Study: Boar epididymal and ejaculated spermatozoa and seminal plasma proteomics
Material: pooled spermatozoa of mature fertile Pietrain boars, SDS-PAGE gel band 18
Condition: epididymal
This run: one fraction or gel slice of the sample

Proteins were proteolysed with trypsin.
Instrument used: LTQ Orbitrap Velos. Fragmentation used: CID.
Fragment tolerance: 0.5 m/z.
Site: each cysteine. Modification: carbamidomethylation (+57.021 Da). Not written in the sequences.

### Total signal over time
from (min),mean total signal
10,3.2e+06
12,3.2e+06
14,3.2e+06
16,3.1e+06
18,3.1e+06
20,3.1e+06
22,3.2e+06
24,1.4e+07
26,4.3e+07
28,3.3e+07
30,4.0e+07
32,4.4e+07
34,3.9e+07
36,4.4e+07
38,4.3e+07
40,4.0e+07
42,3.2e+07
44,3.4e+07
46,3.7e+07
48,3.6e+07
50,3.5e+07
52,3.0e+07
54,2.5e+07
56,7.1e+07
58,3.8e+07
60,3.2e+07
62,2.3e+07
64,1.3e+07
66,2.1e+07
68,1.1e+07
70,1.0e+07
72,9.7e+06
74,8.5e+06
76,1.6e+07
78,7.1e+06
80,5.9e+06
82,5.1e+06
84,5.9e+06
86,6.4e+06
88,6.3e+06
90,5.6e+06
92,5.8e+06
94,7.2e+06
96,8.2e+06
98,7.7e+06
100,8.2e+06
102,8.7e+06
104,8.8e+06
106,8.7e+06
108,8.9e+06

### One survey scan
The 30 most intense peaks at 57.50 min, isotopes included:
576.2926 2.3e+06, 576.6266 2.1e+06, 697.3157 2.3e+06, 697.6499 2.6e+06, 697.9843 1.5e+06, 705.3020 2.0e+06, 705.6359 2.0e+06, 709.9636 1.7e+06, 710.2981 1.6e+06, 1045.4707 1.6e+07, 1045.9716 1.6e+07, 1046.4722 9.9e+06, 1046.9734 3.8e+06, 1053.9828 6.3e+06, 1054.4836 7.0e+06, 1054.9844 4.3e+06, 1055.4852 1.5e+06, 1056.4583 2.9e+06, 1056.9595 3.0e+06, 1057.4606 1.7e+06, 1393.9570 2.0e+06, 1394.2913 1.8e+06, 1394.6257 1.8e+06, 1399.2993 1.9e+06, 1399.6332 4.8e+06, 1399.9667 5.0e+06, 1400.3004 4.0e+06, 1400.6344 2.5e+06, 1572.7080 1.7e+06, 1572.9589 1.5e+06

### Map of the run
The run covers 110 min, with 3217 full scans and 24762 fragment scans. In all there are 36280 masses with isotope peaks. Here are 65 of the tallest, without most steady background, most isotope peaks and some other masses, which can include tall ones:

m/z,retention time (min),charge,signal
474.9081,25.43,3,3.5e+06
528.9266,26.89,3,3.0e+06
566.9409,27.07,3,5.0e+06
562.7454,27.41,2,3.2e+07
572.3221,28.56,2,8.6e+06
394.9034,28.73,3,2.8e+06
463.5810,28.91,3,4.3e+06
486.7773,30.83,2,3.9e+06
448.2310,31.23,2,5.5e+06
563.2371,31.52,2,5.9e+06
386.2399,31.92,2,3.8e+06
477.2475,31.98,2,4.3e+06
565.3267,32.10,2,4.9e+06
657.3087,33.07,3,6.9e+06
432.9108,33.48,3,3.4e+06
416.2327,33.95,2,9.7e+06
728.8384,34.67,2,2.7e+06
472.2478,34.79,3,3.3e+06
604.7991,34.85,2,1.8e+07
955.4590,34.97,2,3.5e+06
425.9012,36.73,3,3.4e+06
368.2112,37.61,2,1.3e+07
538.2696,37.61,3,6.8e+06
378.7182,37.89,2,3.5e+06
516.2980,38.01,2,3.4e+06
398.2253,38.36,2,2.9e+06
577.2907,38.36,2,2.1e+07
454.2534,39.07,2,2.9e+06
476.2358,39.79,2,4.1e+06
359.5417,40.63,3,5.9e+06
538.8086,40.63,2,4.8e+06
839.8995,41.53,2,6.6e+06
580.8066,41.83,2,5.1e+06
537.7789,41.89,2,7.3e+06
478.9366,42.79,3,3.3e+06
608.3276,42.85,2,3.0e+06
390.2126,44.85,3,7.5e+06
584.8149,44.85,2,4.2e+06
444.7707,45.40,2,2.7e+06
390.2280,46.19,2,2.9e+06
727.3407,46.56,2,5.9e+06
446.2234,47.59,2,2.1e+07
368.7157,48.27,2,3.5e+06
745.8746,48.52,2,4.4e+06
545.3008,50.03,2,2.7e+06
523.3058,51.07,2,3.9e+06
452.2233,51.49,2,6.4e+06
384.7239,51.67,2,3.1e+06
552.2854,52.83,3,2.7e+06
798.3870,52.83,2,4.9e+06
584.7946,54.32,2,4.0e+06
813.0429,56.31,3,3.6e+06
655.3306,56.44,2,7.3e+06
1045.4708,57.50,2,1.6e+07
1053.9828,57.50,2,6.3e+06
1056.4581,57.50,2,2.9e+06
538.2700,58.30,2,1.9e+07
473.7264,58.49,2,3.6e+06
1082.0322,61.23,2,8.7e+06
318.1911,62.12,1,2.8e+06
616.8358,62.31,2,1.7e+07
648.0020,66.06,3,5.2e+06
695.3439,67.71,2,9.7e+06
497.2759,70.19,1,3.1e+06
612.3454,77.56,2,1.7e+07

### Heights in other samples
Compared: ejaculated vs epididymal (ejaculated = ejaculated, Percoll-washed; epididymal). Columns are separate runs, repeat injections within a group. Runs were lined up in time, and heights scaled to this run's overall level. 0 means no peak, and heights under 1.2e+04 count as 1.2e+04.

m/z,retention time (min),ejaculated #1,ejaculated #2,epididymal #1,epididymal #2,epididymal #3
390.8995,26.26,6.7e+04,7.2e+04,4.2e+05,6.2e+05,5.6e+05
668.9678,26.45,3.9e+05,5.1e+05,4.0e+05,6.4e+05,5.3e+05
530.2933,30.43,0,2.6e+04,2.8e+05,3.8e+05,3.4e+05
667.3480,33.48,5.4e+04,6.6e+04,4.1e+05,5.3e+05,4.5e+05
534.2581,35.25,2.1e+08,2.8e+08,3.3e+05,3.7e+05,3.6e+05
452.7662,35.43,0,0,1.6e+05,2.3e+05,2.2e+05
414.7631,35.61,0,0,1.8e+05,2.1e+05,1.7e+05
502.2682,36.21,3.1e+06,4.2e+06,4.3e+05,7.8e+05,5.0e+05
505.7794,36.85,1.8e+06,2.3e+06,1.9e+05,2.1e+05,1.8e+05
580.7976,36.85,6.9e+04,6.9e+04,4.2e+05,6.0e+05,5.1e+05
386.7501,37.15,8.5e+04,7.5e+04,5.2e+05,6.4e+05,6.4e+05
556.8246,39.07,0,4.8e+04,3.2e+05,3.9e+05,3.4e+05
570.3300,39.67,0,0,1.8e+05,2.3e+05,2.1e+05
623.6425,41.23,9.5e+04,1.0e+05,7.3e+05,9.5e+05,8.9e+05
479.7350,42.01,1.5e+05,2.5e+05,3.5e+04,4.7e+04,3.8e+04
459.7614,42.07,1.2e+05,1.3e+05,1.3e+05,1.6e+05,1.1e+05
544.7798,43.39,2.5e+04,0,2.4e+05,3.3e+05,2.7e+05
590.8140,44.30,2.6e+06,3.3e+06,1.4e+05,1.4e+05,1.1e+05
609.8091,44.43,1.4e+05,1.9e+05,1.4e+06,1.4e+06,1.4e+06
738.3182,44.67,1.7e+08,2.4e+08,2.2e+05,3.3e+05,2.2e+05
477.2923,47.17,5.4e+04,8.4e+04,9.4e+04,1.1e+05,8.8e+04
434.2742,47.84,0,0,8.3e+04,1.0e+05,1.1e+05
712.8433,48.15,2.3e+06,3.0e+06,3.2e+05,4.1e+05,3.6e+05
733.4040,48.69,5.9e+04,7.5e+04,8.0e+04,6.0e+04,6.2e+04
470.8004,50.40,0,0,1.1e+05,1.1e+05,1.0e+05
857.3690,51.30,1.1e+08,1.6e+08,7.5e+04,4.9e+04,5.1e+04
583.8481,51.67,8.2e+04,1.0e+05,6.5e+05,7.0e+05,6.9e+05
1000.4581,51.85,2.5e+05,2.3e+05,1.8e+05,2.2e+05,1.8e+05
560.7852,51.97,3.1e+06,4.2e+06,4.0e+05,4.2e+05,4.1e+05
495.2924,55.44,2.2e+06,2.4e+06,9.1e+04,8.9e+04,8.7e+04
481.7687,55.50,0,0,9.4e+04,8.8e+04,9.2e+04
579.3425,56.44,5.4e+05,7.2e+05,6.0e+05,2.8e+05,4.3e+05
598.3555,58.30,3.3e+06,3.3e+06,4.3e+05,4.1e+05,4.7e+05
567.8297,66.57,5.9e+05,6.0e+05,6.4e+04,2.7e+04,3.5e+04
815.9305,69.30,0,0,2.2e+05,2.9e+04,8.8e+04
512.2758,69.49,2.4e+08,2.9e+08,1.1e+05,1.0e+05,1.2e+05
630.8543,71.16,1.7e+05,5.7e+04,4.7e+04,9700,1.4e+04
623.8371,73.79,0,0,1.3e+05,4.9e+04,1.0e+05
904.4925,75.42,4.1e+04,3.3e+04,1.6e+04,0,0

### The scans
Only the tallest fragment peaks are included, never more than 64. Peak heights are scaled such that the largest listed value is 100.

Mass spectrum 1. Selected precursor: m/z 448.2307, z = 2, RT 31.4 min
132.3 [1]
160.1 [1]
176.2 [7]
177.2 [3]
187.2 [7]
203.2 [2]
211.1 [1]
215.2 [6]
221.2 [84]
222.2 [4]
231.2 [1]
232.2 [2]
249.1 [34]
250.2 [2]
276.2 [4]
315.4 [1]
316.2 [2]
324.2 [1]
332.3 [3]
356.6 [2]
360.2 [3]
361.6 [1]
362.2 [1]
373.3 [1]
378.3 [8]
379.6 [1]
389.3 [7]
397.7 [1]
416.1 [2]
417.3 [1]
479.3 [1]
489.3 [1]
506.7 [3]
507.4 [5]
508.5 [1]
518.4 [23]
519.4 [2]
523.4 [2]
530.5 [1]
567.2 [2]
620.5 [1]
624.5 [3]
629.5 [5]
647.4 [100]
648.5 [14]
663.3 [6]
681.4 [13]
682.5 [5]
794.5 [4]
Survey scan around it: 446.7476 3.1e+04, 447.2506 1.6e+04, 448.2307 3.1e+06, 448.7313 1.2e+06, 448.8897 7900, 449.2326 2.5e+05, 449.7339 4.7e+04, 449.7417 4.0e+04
Assignment: TFEEITR (0.99)
From: Solute carrier family 2, facilitated glucose transporter member 3 (SLC2A3, O62787)
Fragment annotation:
132.3 [1] (none)
160.1 [1] (none)
176.2 [7] (none)
177.2 [3] (none)
187.2 [7] (none)
203.2 [2] (none)
211.1 [1] (none)
215.2 [6] (none)
221.2 [84] (a_2)
222.2 [4] (none)
231.2 [1] (none)
232.2 [2] (none)
249.1 [34] (b_2)
250.2 [2] (none)
276.2 [4] (y_2)
315.4 [1] (none)
316.2 [2] (none)
324.2 [1] (none)
332.3 [3] (none)
356.6 [2] (none)
360.2 [3] (b_3-H2O)
361.6 [1] (none)
362.2 [1] (none)
373.3 [1] (none)
378.3 [8] (b_3)
379.6 [1] (none)
389.3 [7] (y_3)
397.7 [1] (none)
416.1 [2] (none)
417.3 [1] (none)
479.3 [1] (none)
489.3 [1] (none)
506.7 [3] (none)
507.4 [5] (b_4)
508.5 [1] (b_4 M+1)
518.4 [23] (y_4)
519.4 [2] (y_4 M+1)
523.4 [2] (none)
530.5 [1] (none)
567.2 [2] (none)
620.5 [1] (none)
624.5 [3] (none)
629.5 [5] (y_5-H2O)
647.4 [100] (y_5)
648.5 [14] (y_5 M+1)
663.3 [6] (none)
681.4 [13] (none)
682.5 [5] (none)
794.5 [4] (y_6)

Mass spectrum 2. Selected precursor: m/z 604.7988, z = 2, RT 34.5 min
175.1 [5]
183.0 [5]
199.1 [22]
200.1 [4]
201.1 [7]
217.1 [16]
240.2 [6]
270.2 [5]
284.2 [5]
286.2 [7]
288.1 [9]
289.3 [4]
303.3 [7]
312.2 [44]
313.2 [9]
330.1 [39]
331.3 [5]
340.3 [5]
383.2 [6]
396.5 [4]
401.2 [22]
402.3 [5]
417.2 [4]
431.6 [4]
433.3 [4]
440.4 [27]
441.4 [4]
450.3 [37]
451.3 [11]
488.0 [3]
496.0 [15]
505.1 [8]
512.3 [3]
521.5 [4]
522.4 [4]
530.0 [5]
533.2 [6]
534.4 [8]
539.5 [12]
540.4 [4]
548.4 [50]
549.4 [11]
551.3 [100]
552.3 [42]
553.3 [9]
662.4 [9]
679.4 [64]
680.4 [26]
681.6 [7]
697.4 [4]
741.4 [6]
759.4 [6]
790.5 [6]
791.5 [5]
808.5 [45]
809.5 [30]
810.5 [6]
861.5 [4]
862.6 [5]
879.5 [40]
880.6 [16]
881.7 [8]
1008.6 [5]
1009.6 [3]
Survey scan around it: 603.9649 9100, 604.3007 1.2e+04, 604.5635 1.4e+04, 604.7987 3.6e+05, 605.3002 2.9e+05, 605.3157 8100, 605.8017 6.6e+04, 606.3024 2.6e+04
Assignment: [Acetyl]-ASEAEKTFQR (0.99)
From: Tubulin polymerization promoting protein family member 2 (TPPP2, A0A8D0QLY7)
Fragment annotation:
175.1 [5] (y_1)
183.0 [5] (b_2-H2O)
199.1 [22] (none)
200.1 [4] (none)
201.1 [7] (b_2)
217.1 [16] (none)
240.2 [6] (none)
270.2 [5] (none)
284.2 [5] (none)
286.2 [7] (y_2-NH3)
288.1 [9] (none)
289.3 [4] (none)
303.3 [7] (y_2)
312.2 [44] (b_3-H2O)
313.2 [9] (none)
330.1 [39] (b_3)
331.3 [5] (none)
340.3 [5] (y_5^2+)
383.2 [6] (b_4-H2O)
396.5 [4] (none)
401.2 [22] (b_4)
402.3 [5] (b_4 M+1)
417.2 [4] (none)
431.6 [4] (none)
433.3 [4] (y_3-NH3)
440.4 [27] (y_7^2+)
441.4 [4] (none)
450.3 [37] (y_3)
451.3 [11] (y_3 M+1)
488.0 [3] (none)
496.0 [15] (y_8-H2O^2+)
505.1 [8] (y_8^2+)
512.3 [3] (b_5-H2O)
521.5 [4] (none)
522.4 [4] (none)
530.0 [5] (none)
533.2 [6] (y_4-H2O)
534.4 [8] (y_4-NH3)
539.5 [12] (y_9-H2O^2+)
540.4 [4] (none)
548.4 [50] (y_9^2+)
549.4 [11] (none)
551.3 [100] (y_4)
552.3 [42] (y_4 M+1)
553.3 [9] (none)
662.4 [9] (y_5-NH3)
679.4 [64] (y_5)
680.4 [26] (y_5 M+1)
681.6 [7] (none)
697.4 [4] (none)
741.4 [6] (b_7-H2O)
759.4 [6] (b_7)
790.5 [6] (y_6-H2O)
791.5 [5] (none)
808.5 [45] (y_6)
809.5 [30] (none)
810.5 [6] (none)
861.5 [4] (y_7-H2O)
862.6 [5] (none)
879.5 [40] (y_7)
880.6 [16] (y_7 M+1)
881.7 [8] (none)
1008.6 [5] (y_8)
1009.6 [3] (y_8 M+1)

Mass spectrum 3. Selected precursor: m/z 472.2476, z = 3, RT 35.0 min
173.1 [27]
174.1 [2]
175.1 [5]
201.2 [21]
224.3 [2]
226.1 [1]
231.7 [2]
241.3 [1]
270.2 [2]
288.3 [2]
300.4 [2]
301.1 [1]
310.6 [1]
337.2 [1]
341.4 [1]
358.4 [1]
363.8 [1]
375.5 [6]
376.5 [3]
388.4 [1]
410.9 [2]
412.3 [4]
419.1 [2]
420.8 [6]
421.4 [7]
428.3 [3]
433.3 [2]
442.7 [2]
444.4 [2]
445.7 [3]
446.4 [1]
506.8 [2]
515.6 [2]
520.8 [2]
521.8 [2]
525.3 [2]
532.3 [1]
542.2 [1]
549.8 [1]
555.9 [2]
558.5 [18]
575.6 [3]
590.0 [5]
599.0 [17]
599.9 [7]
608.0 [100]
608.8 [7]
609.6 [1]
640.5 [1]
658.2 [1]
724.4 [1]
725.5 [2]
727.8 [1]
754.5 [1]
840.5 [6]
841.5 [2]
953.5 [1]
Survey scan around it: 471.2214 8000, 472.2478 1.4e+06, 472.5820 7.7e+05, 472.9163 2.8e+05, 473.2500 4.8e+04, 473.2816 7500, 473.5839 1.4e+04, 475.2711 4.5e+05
Assignment: SLVSHSNDLSSLR (0.99)
From: Sperm acrosome associated 9 (A0A4X1T5H9)
Fragment annotation:
173.1 [27] (a_2)
174.1 [2] (none)
175.1 [5] (y_1)
201.2 [21] (b_2)
224.3 [2] (none)
226.1 [1] (none)
231.7 [2] (none)
241.3 [1] (none)
270.2 [2] (none)
288.3 [2] (y_2)
300.4 [2] (none)
301.1 [1] (none)
310.6 [1] (none)
337.2 [1] (none)
341.4 [1] (none)
358.4 [1] (none)
363.8 [1] (none)
375.5 [6] (y_3)
376.5 [3] (none)
388.4 [1] (none)
410.9 [2] (none)
412.3 [4] (none)
419.1 [2] (none)
420.8 [6] (b_8^2+)
421.4 [7] (none)
428.3 [3] (none)
433.3 [2] (none)
442.7 [2] (none)
444.4 [2] (y_4-H2O)
445.7 [3] (none)
446.4 [1] (none)
506.8 [2] (none)
515.6 [2] (none)
520.8 [2] (b_10^2+)
521.8 [2] (none)
525.3 [2] (none)
532.3 [1] (none)
542.2 [1] (none)
549.8 [1] (none)
555.9 [2] (none)
558.5 [18] (y_10^2+ or y_5-NH3)
575.6 [3] (y_5)
590.0 [5] (none)
599.0 [17] (y_11-H2O^2+)
599.9 [7] (none)
608.0 [100] (y_11^2+)
608.8 [7] (none)
609.6 [1] (none)
640.5 [1] (none)
658.2 [1] (none)
724.4 [1] (none)
725.5 [2] (none)
727.8 [1] (none)
754.5 [1] (none)
840.5 [6] (b_8)
841.5 [2] (b_8 M+1)
953.5 [1] (none)

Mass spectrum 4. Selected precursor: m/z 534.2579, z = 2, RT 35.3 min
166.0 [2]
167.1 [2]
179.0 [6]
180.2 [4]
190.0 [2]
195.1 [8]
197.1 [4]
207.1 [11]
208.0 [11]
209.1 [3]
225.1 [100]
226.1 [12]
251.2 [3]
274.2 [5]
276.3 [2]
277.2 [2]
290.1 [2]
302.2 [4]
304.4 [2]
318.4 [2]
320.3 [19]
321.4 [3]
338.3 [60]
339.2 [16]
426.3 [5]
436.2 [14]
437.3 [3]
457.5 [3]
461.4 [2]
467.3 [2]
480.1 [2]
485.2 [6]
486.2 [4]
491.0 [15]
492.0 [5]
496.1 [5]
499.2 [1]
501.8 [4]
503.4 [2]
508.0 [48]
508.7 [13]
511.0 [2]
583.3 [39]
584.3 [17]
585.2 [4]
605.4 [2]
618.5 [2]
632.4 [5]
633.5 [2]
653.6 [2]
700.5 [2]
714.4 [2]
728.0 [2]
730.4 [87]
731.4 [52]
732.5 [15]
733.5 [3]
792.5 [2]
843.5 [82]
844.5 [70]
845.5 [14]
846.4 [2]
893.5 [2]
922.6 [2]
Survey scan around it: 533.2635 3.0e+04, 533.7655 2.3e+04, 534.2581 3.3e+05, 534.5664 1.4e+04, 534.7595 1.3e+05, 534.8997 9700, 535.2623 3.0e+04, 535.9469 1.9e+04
Assignment: SHLFFCTR (0.99)
From: Sperm-associated acrosin inhibitor (P26461)
Fragment annotation:
166.0 [2] (none)
167.1 [2] (none)
179.0 [6] (none)
180.2 [4] (none)
190.0 [2] (none)
195.1 [8] (none)
197.1 [4] (a_2)
207.1 [11] (b_2-H2O)
208.0 [11] (none)
209.1 [3] (none)
225.1 [100] (b_2)
226.1 [12] (none)
251.2 [3] (none)
274.2 [5] (none)
276.3 [2] (y_2)
277.2 [2] (none)
290.1 [2] (none)
302.2 [4] (none)
304.4 [2] (none)
318.4 [2] (none)
320.3 [19] (b_3-H2O)
321.4 [3] (none)
338.3 [60] (b_3)
339.2 [16] (none)
426.3 [5] (none)
436.2 [14] (y_3)
437.3 [3] (y_3 M+1)
457.5 [3] (none)
461.4 [2] (none)
467.3 [2] (b_4-H2O)
480.1 [2] (none)
485.2 [6] (b_4)
486.2 [4] (none)
491.0 [15] (y_7^2+)
492.0 [5] (none)
496.1 [5] (none)
499.2 [1] (none)
501.8 [4] (none)
503.4 [2] (none)
508.0 [48] (none)
508.7 [13] (none)
511.0 [2] (none)
583.3 [39] (y_4)
584.3 [17] (y_4 M+1)
585.2 [4] (none)
605.4 [2] (none)
618.5 [2] (none)
632.4 [5] (b_5)
633.5 [2] (b_5 M+1)
653.6 [2] (none)
700.5 [2] (none)
714.4 [2] (none)
728.0 [2] (none)
730.4 [87] (y_5)
731.4 [52] (y_5 M+1)
732.5 [15] (none)
733.5 [3] (none)
792.5 [2] (none)
843.5 [82] (y_6)
844.5 [70] (none)
845.5 [14] (none)
846.4 [2] (none)
893.5 [2] (b_7)
922.6 [2] (none)

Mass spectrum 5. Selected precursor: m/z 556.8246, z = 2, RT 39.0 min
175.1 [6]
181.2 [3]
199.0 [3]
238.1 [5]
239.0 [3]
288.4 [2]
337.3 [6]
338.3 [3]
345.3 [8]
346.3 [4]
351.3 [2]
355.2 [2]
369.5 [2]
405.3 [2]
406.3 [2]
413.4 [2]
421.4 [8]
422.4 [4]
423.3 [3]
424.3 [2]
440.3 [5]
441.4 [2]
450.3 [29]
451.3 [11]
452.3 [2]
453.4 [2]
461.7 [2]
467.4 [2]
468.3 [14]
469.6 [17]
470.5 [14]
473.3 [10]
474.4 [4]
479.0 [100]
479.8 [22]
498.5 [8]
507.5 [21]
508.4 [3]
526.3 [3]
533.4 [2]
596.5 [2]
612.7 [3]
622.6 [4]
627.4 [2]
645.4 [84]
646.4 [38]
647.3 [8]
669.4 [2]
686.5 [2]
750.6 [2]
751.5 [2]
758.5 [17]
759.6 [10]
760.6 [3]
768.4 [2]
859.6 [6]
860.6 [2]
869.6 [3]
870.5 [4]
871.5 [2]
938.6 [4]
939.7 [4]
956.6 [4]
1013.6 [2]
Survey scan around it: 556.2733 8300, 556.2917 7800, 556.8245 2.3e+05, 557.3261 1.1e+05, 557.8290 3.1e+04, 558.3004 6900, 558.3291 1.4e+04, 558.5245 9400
Assignment: VGPTITAQGIR (0.99)
From: Serine/threonine-protein phosphatase with EF-hands (PPEF1, A0A8D1HS82)
Fragment annotation:
175.1 [6] (y_1)
181.2 [3] (none)
199.0 [3] (none)
238.1 [5] (none)
239.0 [3] (none)
288.4 [2] (none)
337.3 [6] (b_4-H2O)
338.3 [3] (none)
345.3 [8] (y_3)
346.3 [4] (none)
351.3 [2] (none)
355.2 [2] (b_4)
369.5 [2] (none)
405.3 [2] (none)
406.3 [2] (none)
413.4 [2] (none)
421.4 [8] (y_8-H2O^2+)
422.4 [4] (none)
423.3 [3] (none)
424.3 [2] (none)
440.3 [5] (a_5)
441.4 [2] (none)
450.3 [29] (b_5-H2O)
451.3 [11] (b_5-H2O M+1)
452.3 [2] (none)
453.4 [2] (none)
461.7 [2] (none)
467.4 [2] (none)
468.3 [14] (b_5)
469.6 [17] (none)
470.5 [14] (none)
473.3 [10] (y_4)
474.4 [4] (y_4 M+1)
479.0 [100] (y_9^2+)
479.8 [22] (none)
498.5 [8] (y_10-H2O^2+)
507.5 [21] (y_10^2+)
508.4 [3] (none)
526.3 [3] (y_5-H2O)
533.4 [2] (none)
596.5 [2] (none)
612.7 [3] (none)
622.6 [4] (none)
627.4 [2] (y_6-H2O)
645.4 [84] (y_6)
646.4 [38] (y_6 M+1)
647.3 [8] (none)
669.4 [2] (none)
686.5 [2] (none)
750.6 [2] (none)
751.5 [2] (b_8-NH3)
758.5 [17] (y_7)
759.6 [10] (y_7 M+1)
760.6 [3] (none)
768.4 [2] (b_8)
859.6 [6] (y_8)
860.6 [2] (y_8 M+1)
869.6 [3] (none)
870.5 [4] (none)
871.5 [2] (none)
938.6 [4] (none)
939.7 [4] (none)
956.6 [4] (y_9)
1013.6 [2] (none)

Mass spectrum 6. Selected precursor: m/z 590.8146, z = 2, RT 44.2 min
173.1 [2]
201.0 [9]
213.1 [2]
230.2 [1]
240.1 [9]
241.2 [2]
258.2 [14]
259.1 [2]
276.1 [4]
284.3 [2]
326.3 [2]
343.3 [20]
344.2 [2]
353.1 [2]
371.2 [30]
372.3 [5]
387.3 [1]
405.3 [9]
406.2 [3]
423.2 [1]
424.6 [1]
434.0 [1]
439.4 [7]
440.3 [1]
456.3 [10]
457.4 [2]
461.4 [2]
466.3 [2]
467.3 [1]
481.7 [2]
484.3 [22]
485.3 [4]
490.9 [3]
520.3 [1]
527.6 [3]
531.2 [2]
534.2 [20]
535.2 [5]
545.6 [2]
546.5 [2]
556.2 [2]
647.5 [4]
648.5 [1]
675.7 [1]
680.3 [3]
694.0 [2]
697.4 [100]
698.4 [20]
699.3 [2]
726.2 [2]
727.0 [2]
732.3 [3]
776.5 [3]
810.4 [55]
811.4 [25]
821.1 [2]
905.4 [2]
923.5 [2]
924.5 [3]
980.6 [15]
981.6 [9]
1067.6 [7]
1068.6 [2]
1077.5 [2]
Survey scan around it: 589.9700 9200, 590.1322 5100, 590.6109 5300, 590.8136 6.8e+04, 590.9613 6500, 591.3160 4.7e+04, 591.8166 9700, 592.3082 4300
Assignment: ISGLIYEETR (0.99)
From: Histone H4 (P62802)
Fragment annotation:
173.1 [2] (none)
201.0 [9] (b_2)
213.1 [2] (none)
230.2 [1] (none)
240.1 [9] (b_3-H2O)
241.2 [2] (none)
258.2 [14] (b_3)
259.1 [2] (none)
276.1 [4] (y_2)
284.3 [2] (none)
326.3 [2] (none)
343.3 [20] (a_4)
344.2 [2] (none)
353.1 [2] (none)
371.2 [30] (b_4)
372.3 [5] (b_4 M+1)
387.3 [1] (none)
405.3 [9] (y_3)
406.2 [3] (y_3 M+1)
423.2 [1] (none)
424.6 [1] (none)
434.0 [1] (none)
439.4 [7] (none)
440.3 [1] (none)
456.3 [10] (a_5)
457.4 [2] (none)
461.4 [2] (none)
466.3 [2] (none)
467.3 [1] (none)
481.7 [2] (none)
484.3 [22] (b_5)
485.3 [4] (b_5 M+1)
490.9 [3] (y_8^2+)
520.3 [1] (none)
527.6 [3] (none)
531.2 [2] (none)
534.2 [20] (y_4)
535.2 [5] (y_4 M+1)
545.6 [2] (none)
546.5 [2] (none)
556.2 [2] (none)
647.5 [4] (b_6)
648.5 [1] (b_6 M+1)
675.7 [1] (none)
680.3 [3] (y_5-NH3)
694.0 [2] (none)
697.4 [100] (y_5)
698.4 [20] (y_5 M+1)
699.3 [2] (none)
726.2 [2] (none)
727.0 [2] (none)
732.3 [3] (none)
776.5 [3] (b_7)
810.4 [55] (y_6)
811.4 [25] (y_6 M+1)
821.1 [2] (none)
905.4 [2] (none)
923.5 [2] (y_7)
924.5 [3] (none)
980.6 [15] (y_8)
981.6 [9] (y_8 M+1)
1067.6 [7] (y_9)
1068.6 [2] (y_9 M+1)
1077.5 [2] (none)

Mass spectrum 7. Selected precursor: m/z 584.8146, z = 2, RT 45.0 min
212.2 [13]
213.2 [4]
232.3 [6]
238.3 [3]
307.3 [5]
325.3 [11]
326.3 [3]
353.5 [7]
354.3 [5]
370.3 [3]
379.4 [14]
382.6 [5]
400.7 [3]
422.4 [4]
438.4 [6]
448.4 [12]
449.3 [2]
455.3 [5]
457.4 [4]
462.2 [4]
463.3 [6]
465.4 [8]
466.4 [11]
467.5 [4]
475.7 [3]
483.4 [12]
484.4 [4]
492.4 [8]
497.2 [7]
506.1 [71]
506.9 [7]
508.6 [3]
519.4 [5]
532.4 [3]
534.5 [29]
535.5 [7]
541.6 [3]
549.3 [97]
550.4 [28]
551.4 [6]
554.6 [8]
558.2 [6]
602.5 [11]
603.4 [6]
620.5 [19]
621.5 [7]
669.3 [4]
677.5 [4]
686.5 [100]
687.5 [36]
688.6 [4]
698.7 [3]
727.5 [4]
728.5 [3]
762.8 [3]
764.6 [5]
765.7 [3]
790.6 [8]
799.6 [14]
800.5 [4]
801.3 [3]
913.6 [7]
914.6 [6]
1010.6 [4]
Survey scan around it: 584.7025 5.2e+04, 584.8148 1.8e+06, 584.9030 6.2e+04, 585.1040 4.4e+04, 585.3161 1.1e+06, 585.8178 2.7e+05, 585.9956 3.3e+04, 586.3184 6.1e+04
Assignment: TGPNLHGLFGR (0.99)
From: Cytochrome c (CYCS, P62895)
Fragment annotation:
212.2 [13] (none)
213.2 [4] (none)
232.3 [6] (y_2)
238.3 [3] (b_3-H2O)
307.3 [5] (none)
325.3 [11] (none)
326.3 [3] (none)
353.5 [7] (none)
354.3 [5] (none)
370.3 [3] (b_4)
379.4 [14] (y_3)
382.6 [5] (none)
400.7 [3] (none)
422.4 [4] (none)
438.4 [6] (none)
448.4 [12] (none)
449.3 [2] (none)
455.3 [5] (none)
457.4 [4] (none)
462.2 [4] (none)
463.3 [6] (none)
465.4 [8] (b_5-H2O)
466.4 [11] (b_5-NH3)
467.5 [4] (b_5-NH3 M+1)
475.7 [3] (none)
483.4 [12] (b_5)
484.4 [4] (b_5 M+1)
492.4 [8] (y_4)
497.2 [7] (none)
506.1 [71] (y_9^2+)
506.9 [7] (none)
508.6 [3] (none)
519.4 [5] (none)
532.4 [3] (y_5-NH3)
534.5 [29] (y_10^2+)
535.5 [7] (none)
541.6 [3] (none)
549.3 [97] (y_5)
550.4 [28] (y_5 M+1)
551.4 [6] (none)
554.6 [8] (none)
558.2 [6] (none)
602.5 [11] (b_6-H2O)
603.4 [6] (none)
620.5 [19] (b_6)
621.5 [7] (b_6 M+1)
669.3 [4] (none)
677.5 [4] (b_7)
686.5 [100] (y_6)
687.5 [36] (y_6 M+1)
688.6 [4] (none)
698.7 [3] (none)
727.5 [4] (none)
728.5 [3] (none)
762.8 [3] (none)
764.6 [5] (none)
765.7 [3] (none)
790.6 [8] (b_8)
799.6 [14] (y_7)
800.5 [4] (y_7 M+1)
801.3 [3] (none)
913.6 [7] (y_8)
914.6 [6] (none)
1010.6 [4] (y_9)

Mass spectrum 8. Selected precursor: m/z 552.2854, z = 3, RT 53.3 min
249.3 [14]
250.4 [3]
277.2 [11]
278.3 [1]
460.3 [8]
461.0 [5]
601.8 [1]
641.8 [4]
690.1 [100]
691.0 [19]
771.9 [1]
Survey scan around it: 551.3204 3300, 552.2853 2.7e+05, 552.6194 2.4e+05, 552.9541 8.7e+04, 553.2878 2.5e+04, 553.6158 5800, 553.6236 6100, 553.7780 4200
Assignment: IYPLFHAM[Oxidation]SLQYR (0.90)
From: Thioredoxin domain-containing protein 8 (TXNDC8, A0A8D0J108)
Fragment annotation:
249.3 [14] (a_2)
250.4 [3] (none)
277.2 [11] (b_2)
278.3 [1] (none)
460.3 [8] (y_11^3+)
461.0 [5] (none)
601.8 [1] (none)
641.8 [4] (y_10^2+)
690.1 [100] (y_11^2+)
691.0 [19] (none)
771.9 [1] (none)

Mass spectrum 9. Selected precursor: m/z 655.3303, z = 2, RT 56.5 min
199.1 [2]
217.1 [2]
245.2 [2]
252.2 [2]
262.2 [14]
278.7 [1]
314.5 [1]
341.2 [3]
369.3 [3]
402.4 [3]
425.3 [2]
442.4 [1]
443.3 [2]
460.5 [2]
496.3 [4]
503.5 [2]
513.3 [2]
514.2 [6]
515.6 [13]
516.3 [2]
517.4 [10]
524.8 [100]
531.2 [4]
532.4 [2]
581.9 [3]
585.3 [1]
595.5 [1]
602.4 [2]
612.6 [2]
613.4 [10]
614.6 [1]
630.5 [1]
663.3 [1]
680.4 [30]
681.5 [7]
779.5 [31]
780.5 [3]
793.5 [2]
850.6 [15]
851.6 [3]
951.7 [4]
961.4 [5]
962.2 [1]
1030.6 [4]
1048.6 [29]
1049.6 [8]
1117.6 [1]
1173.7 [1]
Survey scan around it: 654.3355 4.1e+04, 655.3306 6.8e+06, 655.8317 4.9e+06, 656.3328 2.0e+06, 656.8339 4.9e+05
Assignment: FNPTAVYDNLR (0.99)
From: Lysozyme like 4 (LYZL4, A0A8D1GZ77)
Fragment annotation:
199.1 [2] (none)
217.1 [2] (none)
245.2 [2] (b_2-NH3)
252.2 [2] (none)
262.2 [14] (b_2)
278.7 [1] (none)
314.5 [1] (none)
341.2 [3] (b_3-H2O)
369.3 [3] (none)
402.4 [3] (y_3)
425.3 [2] (none)
442.4 [1] (none)
443.3 [2] (b_4-NH3)
460.5 [2] (none)
496.3 [4] (none)
503.5 [2] (none)
513.3 [2] (b_5-H2O)
514.2 [6] (b_5-NH3)
515.6 [13] (none)
516.3 [2] (none)
517.4 [10] (y_4)
524.8 [100] (y_9^2+)
531.2 [4] (b_5)
532.4 [2] (b_5 M+1)
581.9 [3] (y_10^2+)
585.3 [1] (none)
595.5 [1] (none)
602.4 [2] (none)
612.6 [2] (b_6-H2O)
613.4 [10] (b_6-NH3)
614.6 [1] (b_6-NH3 M+1)
630.5 [1] (none)
663.3 [1] (none)
680.4 [30] (y_5)
681.5 [7] (y_5 M+1)
779.5 [31] (y_6)
780.5 [3] (y_6 M+1)
793.5 [2] (none)
850.6 [15] (y_7)
851.6 [3] (y_7 M+1)
951.7 [4] (y_8)
961.4 [5] (none)
962.2 [1] (none)
1030.6 [4] (y_9-H2O)
1048.6 [29] (y_9)
1049.6 [8] (y_9 M+1)
1117.6 [1] (none)
1173.7 [1] (none)

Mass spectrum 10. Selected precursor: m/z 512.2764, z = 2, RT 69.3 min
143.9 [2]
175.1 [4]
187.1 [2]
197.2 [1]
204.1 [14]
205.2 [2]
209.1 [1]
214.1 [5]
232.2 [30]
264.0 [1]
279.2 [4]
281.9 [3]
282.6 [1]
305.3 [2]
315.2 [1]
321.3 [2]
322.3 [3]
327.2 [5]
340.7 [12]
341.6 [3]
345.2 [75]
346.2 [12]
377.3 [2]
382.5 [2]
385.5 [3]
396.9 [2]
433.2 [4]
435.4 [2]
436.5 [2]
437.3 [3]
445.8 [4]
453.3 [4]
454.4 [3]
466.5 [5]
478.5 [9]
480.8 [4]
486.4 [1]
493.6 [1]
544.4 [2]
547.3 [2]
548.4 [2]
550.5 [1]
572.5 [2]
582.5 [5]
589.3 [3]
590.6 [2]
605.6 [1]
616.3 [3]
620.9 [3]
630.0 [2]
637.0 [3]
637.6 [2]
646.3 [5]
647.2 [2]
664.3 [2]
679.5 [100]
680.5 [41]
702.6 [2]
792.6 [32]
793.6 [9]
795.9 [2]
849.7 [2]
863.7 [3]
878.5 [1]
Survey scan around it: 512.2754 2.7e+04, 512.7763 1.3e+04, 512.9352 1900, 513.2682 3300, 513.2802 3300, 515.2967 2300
Assignment: CALPFIFR (0.99)
From: Seminal plasma protein pB1 (P80964)
Fragment annotation:
143.9 [2] (none)
175.1 [4] (y_1)
187.1 [2] (none)
197.2 [1] (none)
204.1 [14] (a_2)
205.2 [2] (none)
209.1 [1] (none)
214.1 [5] (b_2-H2O)
232.2 [30] (b_2)
264.0 [1] (none)
279.2 [4] (none)
281.9 [3] (none)
282.6 [1] (none)
305.3 [2] (none)
315.2 [1] (none)
321.3 [2] (none)
322.3 [3] (y_2)
327.2 [5] (b_3-H2O)
340.7 [12] (none)
341.6 [3] (none)
345.2 [75] (b_3)
346.2 [12] (none)
377.3 [2] (none)
382.5 [2] (none)
385.5 [3] (none)
396.9 [2] (y_6^2+)
433.2 [4] (none)
435.4 [2] (none)
436.5 [2] (none)
437.3 [3] (none)
445.8 [4] (none)
453.3 [4] (none)
454.4 [3] (none)
466.5 [5] (none)
478.5 [9] (none)
480.8 [4] (none)
486.4 [1] (none)
493.6 [1] (none)
544.4 [2] (none)
547.3 [2] (none)
548.4 [2] (none)
550.5 [1] (none)
572.5 [2] (none)
582.5 [5] (y_4)
589.3 [3] (b_5)
590.6 [2] (none)
605.6 [1] (none)
616.3 [3] (none)
620.9 [3] (none)
630.0 [2] (none)
637.0 [3] (none)
637.6 [2] (none)
646.3 [5] (none)
647.2 [2] (none)
664.3 [2] (none)
679.5 [100] (y_5)
680.5 [41] (y_5 M+1)
702.6 [2] (none)
792.6 [32] (y_6)
793.6 [9] (y_6 M+1)
795.9 [2] (none)
849.7 [2] (none)
863.7 [3] (y_7)
878.5 [1] (none)

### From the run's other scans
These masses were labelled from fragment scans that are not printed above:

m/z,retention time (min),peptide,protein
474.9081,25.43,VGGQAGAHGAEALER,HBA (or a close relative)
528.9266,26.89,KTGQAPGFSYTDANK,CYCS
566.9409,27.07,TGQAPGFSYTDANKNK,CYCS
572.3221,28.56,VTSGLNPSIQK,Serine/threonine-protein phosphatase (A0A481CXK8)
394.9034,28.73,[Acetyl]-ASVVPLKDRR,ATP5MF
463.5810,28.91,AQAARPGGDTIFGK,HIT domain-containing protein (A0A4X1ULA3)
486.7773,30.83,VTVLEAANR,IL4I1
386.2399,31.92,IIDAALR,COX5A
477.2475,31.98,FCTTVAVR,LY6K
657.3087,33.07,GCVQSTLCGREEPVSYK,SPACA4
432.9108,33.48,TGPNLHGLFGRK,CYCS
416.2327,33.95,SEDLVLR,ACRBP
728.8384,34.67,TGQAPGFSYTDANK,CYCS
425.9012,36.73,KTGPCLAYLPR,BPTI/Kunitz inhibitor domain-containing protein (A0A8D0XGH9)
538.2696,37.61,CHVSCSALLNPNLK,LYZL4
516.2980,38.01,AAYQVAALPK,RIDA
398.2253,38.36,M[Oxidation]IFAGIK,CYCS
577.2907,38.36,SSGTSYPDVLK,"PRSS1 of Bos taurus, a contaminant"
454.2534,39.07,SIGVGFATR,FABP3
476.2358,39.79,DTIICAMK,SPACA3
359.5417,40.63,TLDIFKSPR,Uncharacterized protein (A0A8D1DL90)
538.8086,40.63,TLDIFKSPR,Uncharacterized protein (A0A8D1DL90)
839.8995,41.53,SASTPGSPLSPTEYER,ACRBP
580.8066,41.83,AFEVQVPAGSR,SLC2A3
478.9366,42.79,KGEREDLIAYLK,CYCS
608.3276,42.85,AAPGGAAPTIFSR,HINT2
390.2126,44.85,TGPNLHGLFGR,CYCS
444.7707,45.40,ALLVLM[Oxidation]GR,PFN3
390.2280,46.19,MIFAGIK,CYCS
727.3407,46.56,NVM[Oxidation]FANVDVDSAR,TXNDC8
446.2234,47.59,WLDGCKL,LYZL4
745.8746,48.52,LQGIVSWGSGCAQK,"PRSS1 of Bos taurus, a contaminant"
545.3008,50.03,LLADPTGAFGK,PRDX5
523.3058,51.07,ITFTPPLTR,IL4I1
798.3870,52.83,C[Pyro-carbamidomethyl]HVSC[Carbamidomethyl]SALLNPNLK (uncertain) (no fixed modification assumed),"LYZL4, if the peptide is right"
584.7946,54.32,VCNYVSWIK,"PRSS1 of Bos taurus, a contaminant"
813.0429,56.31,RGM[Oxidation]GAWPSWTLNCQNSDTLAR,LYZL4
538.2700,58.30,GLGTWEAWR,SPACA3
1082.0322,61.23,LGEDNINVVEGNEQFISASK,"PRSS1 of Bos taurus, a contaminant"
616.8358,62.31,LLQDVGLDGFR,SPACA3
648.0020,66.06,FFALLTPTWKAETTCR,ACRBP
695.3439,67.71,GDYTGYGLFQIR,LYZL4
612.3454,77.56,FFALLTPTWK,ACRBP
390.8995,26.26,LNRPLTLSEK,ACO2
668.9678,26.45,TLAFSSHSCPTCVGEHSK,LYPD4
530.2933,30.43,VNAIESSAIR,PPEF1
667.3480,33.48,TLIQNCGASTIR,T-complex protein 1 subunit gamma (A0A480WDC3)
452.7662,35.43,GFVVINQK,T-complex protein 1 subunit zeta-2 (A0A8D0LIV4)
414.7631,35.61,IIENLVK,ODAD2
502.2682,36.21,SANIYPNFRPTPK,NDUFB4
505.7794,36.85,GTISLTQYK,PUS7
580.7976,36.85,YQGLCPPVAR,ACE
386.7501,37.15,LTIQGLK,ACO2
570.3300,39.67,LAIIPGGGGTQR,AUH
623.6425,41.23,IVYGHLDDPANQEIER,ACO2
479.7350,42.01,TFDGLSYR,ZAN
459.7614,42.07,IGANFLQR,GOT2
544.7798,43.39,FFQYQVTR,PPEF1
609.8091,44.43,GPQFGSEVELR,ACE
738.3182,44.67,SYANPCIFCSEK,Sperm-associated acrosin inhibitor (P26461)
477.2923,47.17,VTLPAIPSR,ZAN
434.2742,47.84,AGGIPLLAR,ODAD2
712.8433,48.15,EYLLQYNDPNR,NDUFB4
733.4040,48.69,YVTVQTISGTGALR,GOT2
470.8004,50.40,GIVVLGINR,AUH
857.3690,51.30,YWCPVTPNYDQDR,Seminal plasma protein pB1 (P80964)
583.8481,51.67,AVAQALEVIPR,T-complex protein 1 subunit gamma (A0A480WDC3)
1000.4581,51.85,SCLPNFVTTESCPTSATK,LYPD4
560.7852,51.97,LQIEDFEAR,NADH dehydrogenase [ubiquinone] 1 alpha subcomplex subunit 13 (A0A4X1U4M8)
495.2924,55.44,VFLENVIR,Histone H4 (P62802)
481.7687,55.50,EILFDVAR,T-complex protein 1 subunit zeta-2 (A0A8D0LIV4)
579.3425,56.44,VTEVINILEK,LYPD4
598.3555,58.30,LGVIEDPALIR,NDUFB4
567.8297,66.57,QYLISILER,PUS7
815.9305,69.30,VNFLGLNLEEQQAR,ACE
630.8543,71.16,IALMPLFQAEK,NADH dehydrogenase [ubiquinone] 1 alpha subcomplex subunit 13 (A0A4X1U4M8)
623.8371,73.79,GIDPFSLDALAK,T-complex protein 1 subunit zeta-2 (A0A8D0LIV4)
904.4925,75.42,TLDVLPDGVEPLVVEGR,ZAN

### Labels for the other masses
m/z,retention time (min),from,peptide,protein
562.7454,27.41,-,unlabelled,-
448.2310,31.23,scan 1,TFEEITR,SLC2A3
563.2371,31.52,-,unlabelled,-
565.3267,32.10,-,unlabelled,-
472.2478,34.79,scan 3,SLVSHSNDLSSLR,Sperm acrosome associated 9 (A0A4X1T5H9)
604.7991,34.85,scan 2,[Acetyl]-ASEAEKTFQR,TPPP2
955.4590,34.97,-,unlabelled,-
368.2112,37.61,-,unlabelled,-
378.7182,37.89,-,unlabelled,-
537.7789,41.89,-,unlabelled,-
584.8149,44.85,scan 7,TGPNLHGLFGR,CYCS
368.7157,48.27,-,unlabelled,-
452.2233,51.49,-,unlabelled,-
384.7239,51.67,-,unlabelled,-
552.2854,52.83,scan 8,IYPLFHAM[Oxidation]SLQYR,TXNDC8
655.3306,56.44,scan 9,FNPTAVYDNLR,LYZL4
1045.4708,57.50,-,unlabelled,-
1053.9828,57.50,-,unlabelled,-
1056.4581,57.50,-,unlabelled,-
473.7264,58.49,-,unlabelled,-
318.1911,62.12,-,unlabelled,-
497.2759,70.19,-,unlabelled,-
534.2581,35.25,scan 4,SHLFFCTR,Sperm-associated acrosin inhibitor (P26461)
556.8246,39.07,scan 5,VGPTITAQGIR,PPEF1
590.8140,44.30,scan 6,ISGLIYEETR,Histone H4 (P62802)
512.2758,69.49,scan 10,CALPFIFR,Seminal plasma protein pB1 (P80964)

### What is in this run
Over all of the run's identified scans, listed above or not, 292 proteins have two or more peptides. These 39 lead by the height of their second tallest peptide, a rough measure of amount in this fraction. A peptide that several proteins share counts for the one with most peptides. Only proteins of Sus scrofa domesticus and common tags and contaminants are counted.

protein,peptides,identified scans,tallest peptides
"Sperm acrosome membrane-associated protein 3 (SPACA3, A0A8D0NQ40)",21,251,1.9e+07 1.7e+07 4.1e+06
"Acrosin-binding protein (ACRBP, Q29016)",38,413,1.7e+07 9.7e+06 6.6e+06
"Lysozyme like 4 (LYZL4, A0A8D1GZ77)",17,293,2.1e+07 9.7e+06 7.3e+06
"Serine protease 1 (PRSS1, P00760, Bos taurus), a common contaminant",12,134,2.1e+07 8.7e+06 4.4e+06
"Solute carrier family 2, facilitated glucose transporter member 3 (SLC2A3, O62787)",6,35,5.5e+06 5.1e+06 5.0e+05
"Cytochrome c (CYCS, P62895)",17,198,7.5e+06 5.0e+06 3.4e+06
"Amine oxidase (IL4I1, A0A8D0TQD1)",29,206,3.9e+06 3.9e+06 2.1e+06
"Thioredoxin domain-containing protein 8 (TXNDC8, A0A8D0J108)",14,177,5.9e+06 2.7e+06 2.7e+06
BPTI/Kunitz inhibitor domain-containing protein (A0A8D0XGH9),12,93,3.4e+06 2.6e+06 9.8e+05
HIT domain-containing protein (A0A4X1ULA3),5,44,4.3e+06 2.5e+06 1.0e+06
"Tubulin polymerization promoting protein family member 2 (TPPP2, A0A8D0QLY7)",17,172,1.8e+07 2.4e+06 1.2e+06
"Profilin (PFN3, K4IWU4)",13,112,2.7e+06 2.4e+06 1.9e+06
"Cytochrome c oxidase subunit 5A, mitochondrial (COX5A, A0A4X1TPC0)",5,46,3.8e+06 2.2e+06 1.8e+06
"Vesicle associated membrane protein 3 (VAMP3, A0A287BEC7)",8,91,2.7e+06 2.0e+06 1.8e+06
"Sperm acrosome associated 4 (SPACA4, D5K890)",8,74,6.9e+06 1.8e+06 1.3e+06
Uncharacterized protein (A0A8D1DL90),9,82,5.9e+06 1.7e+06 4.0e+05
"Peroxiredoxin-5 (PRDX5, A0A8D1M4N8)",16,116,2.7e+06 1.6e+06 1.1e+06
"ATP synthase F(0) complex subunit e, mitochondrial (ATP5ME, Q9MYT8)",5,53,2.3e+06 1.6e+06 1.5e+06
"Fatty acid-binding protein, heart (FABP3, O02772)",10,39,2.9e+06 1.6e+06 9.4e+05
"Hemoglobin subunit beta (HBB, P02067)",13,89,1.6e+06 1.5e+06 1.3e+06
C2HC/C3H-type domain-containing protein (A0A8D1IDI5),8,66,1.9e+06 1.5e+06 5.3e+05
"2-iminobutanoate/2-iminopropanoate deaminase (RIDA, A0A8D0NPR8)",7,56,3.4e+06 1.4e+06 1.1e+06
NADH dehydrogenase [ubiquinone] 1 alpha subcomplex subunit 6 (A0A8D0MQT0),12,49,2.1e+06 1.3e+06 1.0e+06
"Angiotensin-converting enzyme (ACE, F1RRW5)",12,51,1.4e+06 1.2e+06 4.2e+05
"ATP synthase F(0) complex subunit f, mitochondrial (ATP5MF, Q95339)",5,38,2.8e+06 1.2e+06 9.5e+05
"RAB2A, member RAS oncogene family (RAB2A, A0A0B8RSC2)",16,95,1.1e+06 1.1e+06 7.2e+05
Sperm acrosome associated 9 (A0A4X1T5H9),6,77,3.3e+06 1.1e+06 7.0e+05
"Lymphocyte antigen 6 family member K (LY6K, A0A4X1UTL0)",8,61,4.3e+06 1.1e+06 8.9e+05
"Cytochrome c oxidase subunit 5B, mitochondrial (COX5B, Q5S3G4)",9,53,1.8e+06 1.1e+06 8.6e+05
"Nuclear transport factor 2 (NUTF2, A0A8D0IEK3)",3,8,1.0e+06 1.0e+06 4.7e+04
"Hemoglobin subunit alpha (HBA, P01965)",4,50,3.5e+06 9.6e+05 7.8e+05
"ATP synthase F(1) complex subunit alpha, mitochondrial (ATP5F1A, P80021)",20,76,1.4e+06 9.4e+05 8.4e+05
"Succinate dehydrogenase cytochrome b560 subunit, mitochondrial (SDHC, D0VWV4)",3,25,1.2e+06 9.1e+05 6.3e+05
"Cytochrome c oxidase subunit 6C (COX6C, A1XQT2)",4,17,1.8e+06 9.1e+05 8.8e+05
Serine/threonine-protein phosphatase (A0A481CXK8),10,44,8.6e+06 8.0e+05 5.2e+05
"Aconitate hydratase, mitochondrial (ACO2, P16276)",9,49,8.1e+05 7.3e+05 5.2e+05
"Cytochrome b-c1 complex subunit 8 (UQCRQ, A0A8D0SHY6)",3,18,8.9e+05 7.3e+05 7.2e+04
"Polyubiquitin-C (UBC, P0CG68) (or a close relative)",8,32,1.3e+06 7.0e+05 2.4e+05
"Single-stranded DNA-binding protein, mitochondrial (SSBP1, A0A8D0RKF5)",6,18,6.8e+05 6.7e+05 5.9e+05

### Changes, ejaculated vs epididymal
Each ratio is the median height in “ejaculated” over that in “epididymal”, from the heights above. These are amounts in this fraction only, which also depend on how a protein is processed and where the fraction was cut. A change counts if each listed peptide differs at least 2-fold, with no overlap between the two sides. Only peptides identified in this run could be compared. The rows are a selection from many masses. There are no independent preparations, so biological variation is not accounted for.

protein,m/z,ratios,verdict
Seminal plasma protein pB1 (P80964),"512.2758, 857.3690","2400, 2600",up in ejaculated
Sperm-associated acrosin inhibitor (P26461),"534.2581, 738.3182","680, 930",up in ejaculated
Histone H4 (P62802),"590.8140, 495.2924","21, 26",up in ejaculated
"Pseudouridine synthase 7 (PUS7, A0A8D0SMS0)","505.7794, 567.8297","11, 17",up in ejaculated
NADH dehydrogenase [ubiquinone] 1 alpha subcomplex subunit 13 (A0A4X1U4M8),"560.7852, 630.8543","8.9, 8.1",up in ejaculated
"NADH dehydrogenase [ubiquinone] 1 beta subcomplex subunit 4 (NDUFB4, A0A8D1I4J9)","502.2682, 598.3555, 712.8433","7.3, 7.7, 7.4",up in ejaculated
"Zonadhesin (ZAN, Q28983)","477.2923, 479.7350, 904.4925","0.73, 5.3, over 3.1",no clear difference
"LY6/PLAUR domain containing 4 (LYPD4, D3K5J4)","579.3425, 668.9678, 1000.4581","1.47, 0.85, 1.3",no clear difference
"Aspartate aminotransferase, mitochondrial (GOT2, P00506)","459.7614, 733.4040","0.96, 1.1",no clear difference
"Angiotensin-converting enzyme (ACE, F1RRW5)","609.8091, 580.7976, 815.9305","0.12, 0.14, under 0.14",down in ejaculated
T-complex protein 1 subunit gamma (A0A480WDC3),"583.8481, 667.3480","0.13, 0.13",down in ejaculated
"Aconitate hydratase, mitochondrial (ACO2, P16276)","623.6425, 386.7501, 390.8995","0.11, 0.12, 0.12",down in ejaculated
T-complex protein 1 subunit zeta-2 (A0A8D0LIV4),"452.7662, 623.8371, 481.7687","under 0.055, under 0.12, under 0.13","down in ejaculated, where it was not detected"
"Outer dynein arm-docking complex subunit 2 (ODAD2, A0A480NQN9)","414.7631, 434.2742","under 0.067, under 0.12","down in ejaculated, where it was not detected"
"AU RNA binding methylglutaconyl-CoA hydratase (AUH, A0A8D0YVQ4)","570.3300, 470.8004","under 0.057, under 0.11","down in ejaculated, where it was not detected"
"Serine/threonine-protein phosphatase with EF-hands (PPEF1, A0A8D1HS82)","556.8246, 530.2933, 544.7798","0.088, 0.056, 0.069",down in ejaculated